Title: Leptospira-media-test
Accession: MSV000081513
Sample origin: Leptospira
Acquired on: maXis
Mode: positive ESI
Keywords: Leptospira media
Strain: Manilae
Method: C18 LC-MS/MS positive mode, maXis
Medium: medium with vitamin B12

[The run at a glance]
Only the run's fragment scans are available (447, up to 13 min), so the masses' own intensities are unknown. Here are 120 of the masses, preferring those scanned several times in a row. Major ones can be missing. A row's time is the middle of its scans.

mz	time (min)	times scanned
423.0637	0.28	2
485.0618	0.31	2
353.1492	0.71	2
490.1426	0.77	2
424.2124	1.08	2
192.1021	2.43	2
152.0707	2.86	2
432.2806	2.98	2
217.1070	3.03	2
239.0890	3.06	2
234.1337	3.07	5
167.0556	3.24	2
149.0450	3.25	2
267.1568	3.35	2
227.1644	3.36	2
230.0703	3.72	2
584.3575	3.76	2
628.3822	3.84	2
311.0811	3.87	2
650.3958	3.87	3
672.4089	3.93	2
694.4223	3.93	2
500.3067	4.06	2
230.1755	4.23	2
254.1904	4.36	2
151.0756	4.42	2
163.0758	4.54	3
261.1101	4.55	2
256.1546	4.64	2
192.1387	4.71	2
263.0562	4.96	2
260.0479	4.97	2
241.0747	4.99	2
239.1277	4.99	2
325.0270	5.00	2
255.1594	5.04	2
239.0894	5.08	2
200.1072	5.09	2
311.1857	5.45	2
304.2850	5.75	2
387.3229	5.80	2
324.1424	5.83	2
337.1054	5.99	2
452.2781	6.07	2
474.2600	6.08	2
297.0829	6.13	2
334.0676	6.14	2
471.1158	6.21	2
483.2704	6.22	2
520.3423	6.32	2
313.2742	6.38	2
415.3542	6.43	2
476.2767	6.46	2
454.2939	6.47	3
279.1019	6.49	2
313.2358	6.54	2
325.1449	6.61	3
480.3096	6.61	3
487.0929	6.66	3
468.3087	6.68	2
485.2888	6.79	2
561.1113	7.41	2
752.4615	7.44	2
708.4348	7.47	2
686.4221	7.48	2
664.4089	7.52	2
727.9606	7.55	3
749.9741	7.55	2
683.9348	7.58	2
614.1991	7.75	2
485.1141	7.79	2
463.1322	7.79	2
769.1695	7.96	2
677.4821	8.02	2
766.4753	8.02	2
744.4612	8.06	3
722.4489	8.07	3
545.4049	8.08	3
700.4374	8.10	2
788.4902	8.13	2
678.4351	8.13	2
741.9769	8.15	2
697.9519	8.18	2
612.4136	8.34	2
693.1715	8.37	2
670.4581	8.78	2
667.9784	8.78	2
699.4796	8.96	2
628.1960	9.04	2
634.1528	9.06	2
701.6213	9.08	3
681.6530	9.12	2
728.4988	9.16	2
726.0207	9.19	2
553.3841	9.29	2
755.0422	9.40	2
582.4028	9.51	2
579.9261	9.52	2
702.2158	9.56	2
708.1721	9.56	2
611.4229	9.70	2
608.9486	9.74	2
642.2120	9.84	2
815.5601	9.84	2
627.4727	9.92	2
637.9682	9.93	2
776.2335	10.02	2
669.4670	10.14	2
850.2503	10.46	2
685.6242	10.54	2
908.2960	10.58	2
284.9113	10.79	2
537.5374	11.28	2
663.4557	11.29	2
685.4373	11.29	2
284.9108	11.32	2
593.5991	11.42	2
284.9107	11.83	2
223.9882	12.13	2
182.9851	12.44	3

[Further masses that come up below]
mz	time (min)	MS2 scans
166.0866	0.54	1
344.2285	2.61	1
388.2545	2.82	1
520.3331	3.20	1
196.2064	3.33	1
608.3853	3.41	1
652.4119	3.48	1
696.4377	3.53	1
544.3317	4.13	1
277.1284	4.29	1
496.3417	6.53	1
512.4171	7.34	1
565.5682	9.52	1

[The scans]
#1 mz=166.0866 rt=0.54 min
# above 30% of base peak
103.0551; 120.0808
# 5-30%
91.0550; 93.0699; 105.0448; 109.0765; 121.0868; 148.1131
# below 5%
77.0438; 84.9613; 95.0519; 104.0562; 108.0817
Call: [M+H]+, C9H11NO2, C(=O)(O)C(N)Cc1ccccc1, Phenylalanine [level 2] No standard was run, so an isomer is possible. Class: Carboxylic acids and derivatives.
Fragment ions:
  120.0808 = C8H10N+ phenylalanine immonium
  103.0551 = C8H7+ (loss of CH5NO2)
  93.0699 = C7H9+ (piece *Cc1ccccc1)
  91.0550 = C7H7+ benzyl/tropylium

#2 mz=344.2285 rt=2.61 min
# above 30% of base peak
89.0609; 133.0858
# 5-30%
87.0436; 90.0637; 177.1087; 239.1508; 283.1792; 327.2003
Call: [M+NH4]+ of C14H30O8: heptaethylene glycol, OCCOCCOCCOCCOCCOCCOCCO. (p = 0.96). Likely class: Organooxygen compounds.
Fragment ions:
  239.1508 = C10H23O6+ (piece *OCCOCCOCCOCCOCCO)
  133.0858 = C6H13O3+ (piece *CCOCCOCCO)
  89.0609 = C4H9O2+ (piece *CCOCCO)
  87.0436 = C4H7O2+
Ranked candidates for C14H30O8 [M+NH4]+:
  heptaethylene glycol, OCCOCCOCCOCCOCCOCCOCCO: 0.96
  none of these: 0.04

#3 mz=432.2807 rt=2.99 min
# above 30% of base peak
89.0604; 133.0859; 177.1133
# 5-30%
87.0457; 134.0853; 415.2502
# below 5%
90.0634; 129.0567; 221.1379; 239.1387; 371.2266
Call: [M+NH4]+ of C18H38O10, probably Nonaethylene glycol, OCCOCCOCCOCCOCCOCCOCCOCCOCCO. (p = 0.87). Likely class: Organooxygen compounds.
Fragment ions:
  177.1133 = C8H17O4+ (piece *CCOCCOCCOCCO)
  133.0859 = C6H13O3+ (piece *CCOCCOCCO)
  89.0604 = C4H9O2+ (piece *CCOCCO)
Ranked candidates for C18H38O10 [M+NH4]+:
  Nonaethylene glycol, OCCOCCOCCOCCOCCOCCOCCOCCOCCO: 0.87
  none of these: 0.13

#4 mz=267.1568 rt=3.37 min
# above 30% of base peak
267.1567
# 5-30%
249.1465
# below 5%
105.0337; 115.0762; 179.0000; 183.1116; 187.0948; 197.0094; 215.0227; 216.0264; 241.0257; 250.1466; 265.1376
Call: [M+Na]+ of C13H24O4; a weak lead is Brassylic acid, O=C(O)CCCCCCCCCCCC(=O)O or something close to it. (p = 0.54).
Fragment ions:
  267.1567 = C13H24NaO4+ (precursor)
  249.1465 = C13H22NaO3+ (loss of H2O)
  187.0948 = C7H16NaO4+ (loss of C6H8)
  115.0762 = C6H11O2+
  105.0337 = C7H5O+
Ranked candidates for C13H24O4 [M+Na]+:
  Brassylic acid, O=C(O)CCCCCCCCCCCC(=O)O: 0.38
  none of these: 0.62

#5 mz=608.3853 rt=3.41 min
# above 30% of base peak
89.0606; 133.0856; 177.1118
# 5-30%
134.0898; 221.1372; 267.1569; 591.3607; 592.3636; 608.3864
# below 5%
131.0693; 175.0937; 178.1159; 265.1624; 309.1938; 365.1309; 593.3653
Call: [M+NH4]+ of C26H54O14. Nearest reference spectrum HO-PEG13-OH, OCCOCCOCCOCCOCCOCCOCCOCCOCCOCCOCCOCCOCCO; the fit is partial, so an isomer is as likely.
Fragment ions:
  608.3864 = C26H58NO14+ (precursor)
  177.1118 = C8H17O4+
  133.0856 = C6H13O3+
  89.0606 = C4H9O2+

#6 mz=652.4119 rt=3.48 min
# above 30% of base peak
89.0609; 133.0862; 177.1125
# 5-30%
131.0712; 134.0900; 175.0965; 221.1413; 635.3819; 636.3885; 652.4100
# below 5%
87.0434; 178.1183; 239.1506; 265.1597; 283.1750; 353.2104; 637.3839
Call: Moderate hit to HO-PEG14-OH, OCCOCCOCCOCCOCCOCCOCCOCCOCCOCCOCCOCCOCCOCCO; C28H58O15 as [M+NH4]+. The formula is firmer than the structure.
Fragment ions:
  652.4100 = C28H62NO15+ (precursor)
  221.1413 = C13H19NO2+•
  177.1125 = C8H17O4+
  175.0965 = C8H15O4+
  133.0862 = C6H13O3+
  131.0712 = C6H11O3+
  89.0609 = C4H9O2+
  87.0434 = C4H7O2+

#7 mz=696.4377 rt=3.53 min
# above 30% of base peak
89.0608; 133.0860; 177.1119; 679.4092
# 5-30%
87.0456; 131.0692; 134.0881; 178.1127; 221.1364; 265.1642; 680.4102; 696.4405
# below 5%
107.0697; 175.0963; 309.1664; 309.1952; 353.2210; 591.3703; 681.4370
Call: [M+NH4]+ of C30H62O16, probably HO-PEG15-OH, OCCOCCOCCOCCOCCOCCOCCOCCOCCOCCOCCOCCOCCOCCOCCO. (p = 0.76). Likely class: Organooxygen compounds.
Fragment ions:
  696.4405 = C30H66NO16+ (precursor)
  265.1642 = C12H25O6+ (piece *CCOCCOCCOCCOCCOCCO)
  177.1119 = C8H17O4+ (piece *CCOCCOCCOCCO)
  175.0963 = C8H15O4+
  133.0860 = C6H13O3+ (piece *CCOCCOCCO)
  89.0608 = C4H9O2+ (piece *CCOCCO)
Ranked candidates for C30H62O16 [M+NH4]+:
  HO-PEG15-OH, OCCOCCOCCOCCOCCOCCOCCOCCOCCOCCOCCOCCOCCOCCOCCO: 0.76
  none of these: 0.24

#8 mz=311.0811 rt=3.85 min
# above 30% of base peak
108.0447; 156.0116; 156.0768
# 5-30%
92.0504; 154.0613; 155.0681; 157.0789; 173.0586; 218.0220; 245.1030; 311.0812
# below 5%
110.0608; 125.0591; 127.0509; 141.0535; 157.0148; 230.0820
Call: [M+H]+ of C12H14N4O4S, probably Sulfadimethoxine, COc1cc(NS(=O)(=O)c2ccc(N)cc2)nc(OC)n1. (p = 0.79). Likely class: Benzene and substituted derivatives.
Fragment ions:
  311.0812 = C12H15N4O4S+ (precursor)
  245.1030 = C12H13N4O2+ (loss of H2O2S)
  156.0768 = C6H10N3O2+ (piece *Nc1cc(OC)nc(OC)n1)
  156.0116 = C6H6NO2S+ (piece *S(=O)(=O)c1ccc(N)cc1)
  154.0613 = C6H8N3O2+ (piece *Nc1cc(OC)nc(OC)n1)
  108.0447 = C6H6NO+
  92.0504 = C6H6N+ (piece *c1ccc(N)cc1)
Ranked candidates for C12H14N4O4S [M+H]+:
  Sulfadimethoxine, COc1cc(NS(=O)(=O)c2ccc(N)cc2)nc(OC)n1: 0.79
  sulphamoprine, COc1cc(OC)nc(NS(=O)(=O)c2ccc(N)cc2)n1: 0.09
  Sulfadoxine, COc1ncnc(NS(=O)(=O)c2ccc(N)cc2)c1OC: 0.05
  none of these: 0.07

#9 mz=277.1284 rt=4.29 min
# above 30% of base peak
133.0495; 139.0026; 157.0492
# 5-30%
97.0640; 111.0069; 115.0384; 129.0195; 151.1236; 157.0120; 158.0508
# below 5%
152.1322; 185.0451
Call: Putatively Triethyl citrate (C12H20O7, [M+H]+): CCOC(=O)CC(O)(CC(=O)OCC)C(=O)OCC. Class: Organic acids and derivatives > Carboxylic acids and derivatives.
Fragment ions:
  157.0492 = C7H9O4+
  133.0495 = C5H9O4+
  129.0195 = C5H5O4+

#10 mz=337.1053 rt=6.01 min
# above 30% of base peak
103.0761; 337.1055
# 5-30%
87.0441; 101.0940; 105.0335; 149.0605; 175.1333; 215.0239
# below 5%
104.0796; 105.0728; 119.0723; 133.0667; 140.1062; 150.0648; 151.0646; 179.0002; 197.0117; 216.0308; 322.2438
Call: [M+Na]+ of C18H18O5, probably Diethylene glycol dibenzoate, O=C(OCCOCCOC(=O)c1ccccc1)c1ccccc1. A better scan would help confirm this. (p = 0.72).
Fragment ions:
  337.1055 = C18H18NaO5+ (precursor)
  149.0605 = C9H9O2+ (piece *CCOC(=O)c1ccccc1)
  105.0335 = C7H5O+ benzoyl
  103.0761 = C5H11O2+
  87.0441 = C4H7O2+
Ranked candidates for C18H18O5 [M+Na]+:
  Diethylene glycol dibenzoate, O=C(OCCOCCOC(=O)c1ccccc1)c1ccccc1: 0.72
  none of these: 0.28

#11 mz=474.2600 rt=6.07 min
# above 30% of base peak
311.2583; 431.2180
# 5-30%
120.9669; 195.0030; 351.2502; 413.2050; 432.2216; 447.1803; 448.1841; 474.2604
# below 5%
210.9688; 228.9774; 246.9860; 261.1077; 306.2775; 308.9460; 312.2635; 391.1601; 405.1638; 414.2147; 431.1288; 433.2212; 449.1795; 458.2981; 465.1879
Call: A weak lead: LPE 16:1, C21H42NO7P, [M+Na]+. (p = 0.52).
Fragment ions:
  474.2604 = C21H42NNaO7P+ (precursor)
  431.2180 = C19H37NaO7P+ (loss of C2H5N)
  351.2502 = C19H36NaO4+
  195.0030 = C3H9NaO6P+

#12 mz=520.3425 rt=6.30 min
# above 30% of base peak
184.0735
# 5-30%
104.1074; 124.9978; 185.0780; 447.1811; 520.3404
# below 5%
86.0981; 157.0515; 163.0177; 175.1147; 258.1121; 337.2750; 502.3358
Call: Level 3: LPC 18:2 | C26H50NO7P | [M+H]+. The chain is known only by its carbons and double bonds.
Fragment ions:
  520.3404 = C26H51NO7P+ (precursor)
  337.2750 = C21H37O3+
  184.0735 = C5H15NO4P+
  104.1074 = C5H14NO+

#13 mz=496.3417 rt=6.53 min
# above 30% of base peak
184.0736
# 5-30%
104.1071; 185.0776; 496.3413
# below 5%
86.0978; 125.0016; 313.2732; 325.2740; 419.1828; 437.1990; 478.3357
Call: Level 3: LPC 16:0 | C24H50NO7P | [M+H]+. Branching and the place of the chain on the backbone are not determined.
Fragment ions:
  496.3413 = C24H51NO7P+ (precursor)
  184.0736 = C5H15NO4P+
  104.1071 = C5H14NO+

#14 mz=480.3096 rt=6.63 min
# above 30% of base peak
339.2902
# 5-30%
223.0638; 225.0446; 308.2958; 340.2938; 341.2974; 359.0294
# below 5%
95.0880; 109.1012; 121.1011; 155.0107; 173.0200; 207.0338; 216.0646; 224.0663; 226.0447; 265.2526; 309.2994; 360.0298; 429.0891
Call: lysophosphatidylethanolamine; LPE 18:1; C23H46NO7P; [M+H]+. The chain is known only by its carbons and double bonds.
Fragment ions:
  339.2902 = C21H39O3+
  308.2958 = C20H38NO+

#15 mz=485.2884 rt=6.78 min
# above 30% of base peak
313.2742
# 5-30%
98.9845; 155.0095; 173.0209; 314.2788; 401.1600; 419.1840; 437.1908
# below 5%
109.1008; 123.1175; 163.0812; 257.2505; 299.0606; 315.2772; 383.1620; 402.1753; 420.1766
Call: Lipid LPG 16:0 (C22H45O9P, [M+H]+); chains and positions are not fixed. (p = 0.91).
Fragment ions:
  313.2742 = C19H37O3+
  173.0209 = C3H10O6P+
  98.9845 = H4O4P+

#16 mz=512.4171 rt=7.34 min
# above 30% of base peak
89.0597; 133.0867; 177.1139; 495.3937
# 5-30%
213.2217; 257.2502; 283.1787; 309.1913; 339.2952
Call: [M+NH4]+ of C26H54O8; a weak lead is Dodecylheptaglycol, CCCCCCCCCCCCOCCOCCOCCOCCOCCOCCOCCO or something close to it. (p = 0.54). Likely class: Organooxygen compounds.
Fragment ions:
  495.3937 = C26H55O8+ (loss of NH3)
  213.2217 = C14H29O+
  177.1139 = C8H17O4+
  133.0867 = C6H13O3+
  89.0597 = C4H9O2+

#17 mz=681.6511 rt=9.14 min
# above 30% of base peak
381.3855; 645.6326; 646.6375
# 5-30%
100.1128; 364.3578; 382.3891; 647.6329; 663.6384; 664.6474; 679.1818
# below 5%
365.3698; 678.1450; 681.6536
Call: [M+H]+ of C42H84N2O4; a weak lead is CCCCCCC(O)CCCCCCCCCCC(=O)NCCCCCCNC(=O)CCCCCCCCCCC(O)CCCCCC or something close to it. (p = 0.51). Likely class: Fatty Acyls.
Fragment ions:
  681.6536 = C42H85N2O4+ (precursor)
  663.6384 = C42H83N2O3+ (loss of H2O)
  645.6326 = C42H81N2O2+ (loss of 2 H2O)
  381.3855 = C24H49N2O+
  364.3578 = C24H46NO+
  100.1128 = C6H14N+

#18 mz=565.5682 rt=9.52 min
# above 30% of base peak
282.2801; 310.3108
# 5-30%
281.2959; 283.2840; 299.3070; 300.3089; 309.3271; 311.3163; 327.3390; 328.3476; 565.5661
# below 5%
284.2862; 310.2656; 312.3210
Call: Likely N-[2-(hexadecanoylamino)ethyl]octadecanamide, CCCCCCCCCCCCCCCCCC(=O)NCCNC(=O)CCCCCCCCCCCCCCC or a close isomer (C36H72N2O2, [M+H]+). (p = 0.73). Likely class: Fatty Acyls.
Fragment ions:
  565.5661 = C36H73N2O2+ (precursor)
  327.3390 = C20H43N2O+
  310.3108 = C20H40NO+
  309.3271 = C20H41N2+
  299.3070 = C18H39N2O+
  282.2801 = C18H36NO+
  281.2959 = C18H37N2+

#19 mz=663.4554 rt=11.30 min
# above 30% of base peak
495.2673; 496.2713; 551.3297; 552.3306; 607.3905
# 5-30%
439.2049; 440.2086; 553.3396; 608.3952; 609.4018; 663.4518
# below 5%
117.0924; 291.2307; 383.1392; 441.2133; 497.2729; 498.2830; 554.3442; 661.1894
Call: Level 2: Tris(2,4-di-tert-butylphenyl)phosphate | C42H63O4P | [M+H]+ | c1(C(C)(C)C)ccc(OP(=O)(Oc2ccc(C(C)(C)C)cc2C(C)(C)C)Oc2ccc(C(C)(C)C)cc2C(C)(C)C)c(C(C)(C)C)c1. Belongs to Organic acids and derivatives > Organic phosphoric acids and derivatives.
Fragment ions:
  663.4518 = C42H64O4P+ (precursor)
  607.3905 = C38H56O4P+ (loss of C4H8)
  551.3297 = C34H48O4P+
  495.2673 = C30H40O4P+
  439.2049 = C26H32O4P+

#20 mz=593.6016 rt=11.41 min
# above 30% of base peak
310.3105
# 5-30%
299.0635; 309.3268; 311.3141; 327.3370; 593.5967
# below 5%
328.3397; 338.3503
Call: Likely CCCCCCCCCCCCCCCCCC(=O)NCCNC(=O)CCCCCCCCCCCCCCCCC or a close isomer (C38H76N2O2, [M+H]+). (p = 0.75). Likely class: Fatty Acyls.
Fragment ions:
  593.5967 = C38H77N2O2+ (precursor)
  327.3370 = C20H43N2O+
  310.3105 = C20H40NO+
  309.3268 = C20H41N2+

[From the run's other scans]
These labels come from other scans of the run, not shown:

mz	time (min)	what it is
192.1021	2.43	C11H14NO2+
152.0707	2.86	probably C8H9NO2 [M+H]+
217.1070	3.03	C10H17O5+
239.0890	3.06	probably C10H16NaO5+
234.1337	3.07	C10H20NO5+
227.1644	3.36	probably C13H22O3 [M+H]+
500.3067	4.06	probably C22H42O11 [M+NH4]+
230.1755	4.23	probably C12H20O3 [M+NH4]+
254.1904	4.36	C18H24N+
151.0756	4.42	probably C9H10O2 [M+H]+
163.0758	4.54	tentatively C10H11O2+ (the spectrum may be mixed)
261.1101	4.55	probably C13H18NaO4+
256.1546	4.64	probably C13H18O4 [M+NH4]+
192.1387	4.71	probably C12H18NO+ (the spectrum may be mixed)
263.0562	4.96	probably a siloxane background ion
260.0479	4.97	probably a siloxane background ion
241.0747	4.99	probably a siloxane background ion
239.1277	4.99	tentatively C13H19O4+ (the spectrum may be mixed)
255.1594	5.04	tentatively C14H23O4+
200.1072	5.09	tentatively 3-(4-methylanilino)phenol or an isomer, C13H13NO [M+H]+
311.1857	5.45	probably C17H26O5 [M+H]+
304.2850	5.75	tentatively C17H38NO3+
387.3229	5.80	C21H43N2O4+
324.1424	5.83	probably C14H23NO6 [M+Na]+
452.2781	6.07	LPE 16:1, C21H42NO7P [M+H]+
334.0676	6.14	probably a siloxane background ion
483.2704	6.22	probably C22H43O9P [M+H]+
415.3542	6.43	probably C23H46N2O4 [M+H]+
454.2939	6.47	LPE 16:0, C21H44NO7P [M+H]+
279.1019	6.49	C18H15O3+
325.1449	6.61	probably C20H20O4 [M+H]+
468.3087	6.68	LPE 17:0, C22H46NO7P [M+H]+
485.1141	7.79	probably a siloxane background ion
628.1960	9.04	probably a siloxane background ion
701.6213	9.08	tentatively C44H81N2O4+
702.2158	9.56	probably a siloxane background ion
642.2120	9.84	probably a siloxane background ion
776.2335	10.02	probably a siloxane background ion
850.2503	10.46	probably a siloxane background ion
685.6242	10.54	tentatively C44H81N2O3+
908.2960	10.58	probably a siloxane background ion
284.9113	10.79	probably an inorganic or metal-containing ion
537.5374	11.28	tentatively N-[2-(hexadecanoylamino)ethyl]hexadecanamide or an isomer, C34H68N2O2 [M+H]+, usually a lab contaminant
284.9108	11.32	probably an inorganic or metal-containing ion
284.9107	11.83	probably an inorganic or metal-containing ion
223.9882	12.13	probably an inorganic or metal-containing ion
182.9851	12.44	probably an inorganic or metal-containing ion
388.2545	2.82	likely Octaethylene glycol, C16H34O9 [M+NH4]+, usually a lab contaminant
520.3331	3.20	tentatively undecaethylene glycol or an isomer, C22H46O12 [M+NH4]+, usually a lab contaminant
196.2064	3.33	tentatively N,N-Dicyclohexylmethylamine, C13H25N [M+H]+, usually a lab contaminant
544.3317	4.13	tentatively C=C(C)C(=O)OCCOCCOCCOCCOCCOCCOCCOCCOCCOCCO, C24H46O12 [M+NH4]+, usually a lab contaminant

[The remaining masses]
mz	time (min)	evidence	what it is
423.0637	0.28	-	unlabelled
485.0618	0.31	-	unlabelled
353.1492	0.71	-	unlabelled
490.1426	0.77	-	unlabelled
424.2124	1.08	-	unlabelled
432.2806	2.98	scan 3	likely Nonaethylene glycol, C18H38O10 [M+NH4]+, usually a lab contaminant
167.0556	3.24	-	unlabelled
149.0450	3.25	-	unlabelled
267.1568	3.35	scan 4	tentatively Brassylic acid or an isomer, C13H24O4 [M+Na]+, usually a lab contaminant
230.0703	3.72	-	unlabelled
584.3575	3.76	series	probably an ethoxylated polymer, in a series 44.026 Da apart in neutral mass
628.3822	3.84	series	probably an ethoxylated polymer, in a series 44.026 Da apart in neutral mass
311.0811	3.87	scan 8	likely Sulfadimethoxine, C12H14N4O4S [M+H]+, often an added standard
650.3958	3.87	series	probably an ethoxylated polymer, in a series 44.026 Da apart in neutral mass
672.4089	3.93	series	probably an ethoxylated polymer, in a series 44.026 Da apart in neutral mass
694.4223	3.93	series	probably an ethoxylated polymer, in a series 44.026 Da apart in neutral mass
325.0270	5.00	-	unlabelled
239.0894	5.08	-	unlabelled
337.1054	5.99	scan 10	likely Diethylene glycol dibenzoate, C18H18O5 [M+Na]+, usually a lab contaminant
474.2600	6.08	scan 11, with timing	probably [M+Na]+ of the molecule that gives 452.2781 (LPE 16:1)
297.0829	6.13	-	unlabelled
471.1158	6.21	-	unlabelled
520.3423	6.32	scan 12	LPC 18:2, C26H50NO7P [M+H]+
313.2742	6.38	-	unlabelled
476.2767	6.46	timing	probably [M+Na]+ of the molecule that gives 454.2939 (LPE 16:0)
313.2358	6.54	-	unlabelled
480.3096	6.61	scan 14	LPE 18:1, C23H46NO7P [M+H]+
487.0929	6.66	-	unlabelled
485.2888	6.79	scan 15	LPG 16:0, C22H45O9P [M+H]+
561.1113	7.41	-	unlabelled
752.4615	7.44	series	probably an ethoxylated polymer, in a series 44.026 Da apart in neutral mass
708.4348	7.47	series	probably an ethoxylated polymer, in a series 44.026 Da apart in neutral mass
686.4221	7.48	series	probably an ethoxylated polymer, in a series 44.026 Da apart in neutral mass
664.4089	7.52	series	probably an ethoxylated polymer, in a series 44.026 Da apart in neutral mass
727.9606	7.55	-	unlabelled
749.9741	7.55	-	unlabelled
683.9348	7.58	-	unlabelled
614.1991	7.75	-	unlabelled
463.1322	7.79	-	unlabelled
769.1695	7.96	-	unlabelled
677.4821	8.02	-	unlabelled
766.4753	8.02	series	probably an ethoxylated polymer, in a series 44.026 Da apart in neutral mass
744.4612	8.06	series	probably an ethoxylated polymer, in a series 44.026 Da apart in neutral mass
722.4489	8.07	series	probably an ethoxylated polymer, in a series 44.026 Da apart in neutral mass
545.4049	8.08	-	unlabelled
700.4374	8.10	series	probably an ethoxylated polymer, in a series 44.026 Da apart in neutral mass
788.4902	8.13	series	probably an ethoxylated polymer, in a series 44.026 Da apart in neutral mass
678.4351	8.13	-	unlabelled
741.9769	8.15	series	probably an ethoxylated polymer, in a series 44.026 Da apart in neutral mass
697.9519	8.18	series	probably an ethoxylated polymer, in a series 44.026 Da apart in neutral mass
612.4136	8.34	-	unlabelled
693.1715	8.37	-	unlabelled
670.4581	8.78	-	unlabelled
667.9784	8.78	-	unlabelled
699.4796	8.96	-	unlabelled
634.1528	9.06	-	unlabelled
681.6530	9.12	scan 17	tentatively CCCCCCC(O)CCCCCCCCCCC(=O)NCCCCCCNC(=O)CCCCCCCCCCC(O)CCCCCC or an isomer, C42H84N2O4 [M+H]+, usually a lab contaminant
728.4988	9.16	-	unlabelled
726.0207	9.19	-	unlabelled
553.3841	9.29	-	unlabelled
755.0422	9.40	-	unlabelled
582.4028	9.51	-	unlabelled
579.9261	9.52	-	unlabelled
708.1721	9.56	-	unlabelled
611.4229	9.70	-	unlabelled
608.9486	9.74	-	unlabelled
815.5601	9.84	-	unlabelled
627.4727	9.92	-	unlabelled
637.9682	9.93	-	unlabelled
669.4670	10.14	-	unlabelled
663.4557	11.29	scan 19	putatively Tris(2,4-di-tert-butylphenyl)phosphate, C42H63O4P [M+H]+, usually a lab contaminant
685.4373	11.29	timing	probably [M+Na]+ of the molecule that gives 663.4557 (putatively Tris(2,4-di-tert-butylphenyl)phosphate), usually a lab contaminant
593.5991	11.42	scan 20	likely CCCCCCCCCCCCCCCCCC(=O)NCCNC(=O)CCCCCCCCCCCCCCCCC or an isomer, C38H76N2O2 [M+H]+, usually a lab contaminant
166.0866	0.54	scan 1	putatively Phenylalanine, C9H11NO2 [M+H]+
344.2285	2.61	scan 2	heptaethylene glycol, C14H30O8 [M+NH4]+, usually a lab contaminant
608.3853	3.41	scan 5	tentatively HO-PEG13-OH or an isomer, C26H54O14 [M+NH4]+, usually a lab contaminant
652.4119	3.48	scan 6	tentatively HO-PEG14-OH or an isomer, C28H58O15 [M+NH4]+, usually a lab contaminant
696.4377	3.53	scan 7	likely HO-PEG15-OH, C30H62O16 [M+NH4]+, usually a lab contaminant
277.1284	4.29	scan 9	putatively Triethyl citrate, C12H20O7 [M+H]+, usually a lab contaminant
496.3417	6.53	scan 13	LPC 16:0, C24H50NO7P [M+H]+
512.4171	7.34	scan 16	tentatively Dodecylheptaglycol or an isomer, C26H54O8 [M+NH4]+, usually a lab contaminant
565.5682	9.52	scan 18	likely N-[2-(hexadecanoylamino)ethyl]octadecanamide or an isomer, C36H72N2O2 [M+H]+, usually a lab contaminant

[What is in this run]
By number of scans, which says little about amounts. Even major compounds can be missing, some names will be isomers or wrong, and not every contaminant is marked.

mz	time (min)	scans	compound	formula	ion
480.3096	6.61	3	LPE 18:1	C23H46NO7P	[M+H]+
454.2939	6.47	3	LPE 16:0	C21H44NO7P	[M+H]+
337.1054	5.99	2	likely Diethylene glycol dibenzoate, usually a lab contaminant	C18H18O5	[M+Na]+
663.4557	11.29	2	putatively Tris(2,4-di-tert-butylphenyl)phosphate, usually a lab contaminant	C42H63O4P	[M+H]+
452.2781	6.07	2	LPE 16:1	C21H42NO7P	[M+H]+
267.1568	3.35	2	tentatively Brassylic acid or an isomer, usually a lab contaminant	C13H24O4	[M+Na]+
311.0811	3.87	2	likely Sulfadimethoxine, often an added standard	C12H14N4O4S	[M+H]+
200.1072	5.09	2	tentatively 3-(4-methylanilino)phenol or an isomer	C13H13NO	[M+H]+
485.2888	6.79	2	LPG 16:0	C22H45O9P	[M+H]+
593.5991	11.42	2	likely CCCCCCCCCCCCCCCCCC(=O)NCCNC(=O)CCCCCCCCCCCCCCCCC or an isomer, usually a lab contaminant	C38H76N2O2	[M+H]+
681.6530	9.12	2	tentatively CCCCCCC(O)CCCCCCCCCCC(=O)NCCCCCCNC(=O)CCCCCCCCCCC(O)CCCCCC or an isomer, usually a lab contaminant	C42H84N2O4	[M+H]+
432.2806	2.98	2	likely Nonaethylene glycol, usually a lab contaminant	C18H38O10	[M+NH4]+
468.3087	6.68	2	LPE 17:0	C22H46NO7P	[M+H]+
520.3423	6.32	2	LPC 18:2	C26H50NO7P	[M+H]+
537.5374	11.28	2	tentatively N-[2-(hexadecanoylamino)ethyl]hexadecanamide or an isomer, usually a lab contaminant	C34H68N2O2	[M+H]+
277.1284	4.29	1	putatively Triethyl citrate, usually a lab contaminant	C12H20O7	[M+H]+
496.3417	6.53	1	LPC 16:0	C24H50NO7P	[M+H]+
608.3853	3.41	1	tentatively HO-PEG13-OH or an isomer, usually a lab contaminant	C26H54O14	[M+NH4]+
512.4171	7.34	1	tentatively Dodecylheptaglycol or an isomer, usually a lab contaminant	C26H54O8	[M+NH4]+
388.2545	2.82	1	likely Octaethylene glycol, usually a lab contaminant	C16H34O9	[M+NH4]+
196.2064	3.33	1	tentatively N,N-Dicyclohexylmethylamine, usually a lab contaminant	C13H25N	[M+H]+
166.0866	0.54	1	putatively Phenylalanine	C9H11NO2	[M+H]+
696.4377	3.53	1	likely HO-PEG15-OH, usually a lab contaminant	C30H62O16	[M+NH4]+
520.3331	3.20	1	tentatively undecaethylene glycol or an isomer, usually a lab contaminant	C22H46O12	[M+NH4]+
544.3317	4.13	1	tentatively C=C(C)C(=O)OCCOCCOCCOCCOCCOCCOCCOCCOCCOCCO, usually a lab contaminant	C24H46O12	[M+NH4]+
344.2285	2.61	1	heptaethylene glycol, usually a lab contaminant	C14H30O8	[M+NH4]+
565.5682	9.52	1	likely N-[2-(hexadecanoylamino)ethyl]octadecanamide or an isomer, usually a lab contaminant	C36H72N2O2	[M+H]+
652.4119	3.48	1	tentatively HO-PEG14-OH or an isomer, usually a lab contaminant	C28H58O15	[M+NH4]+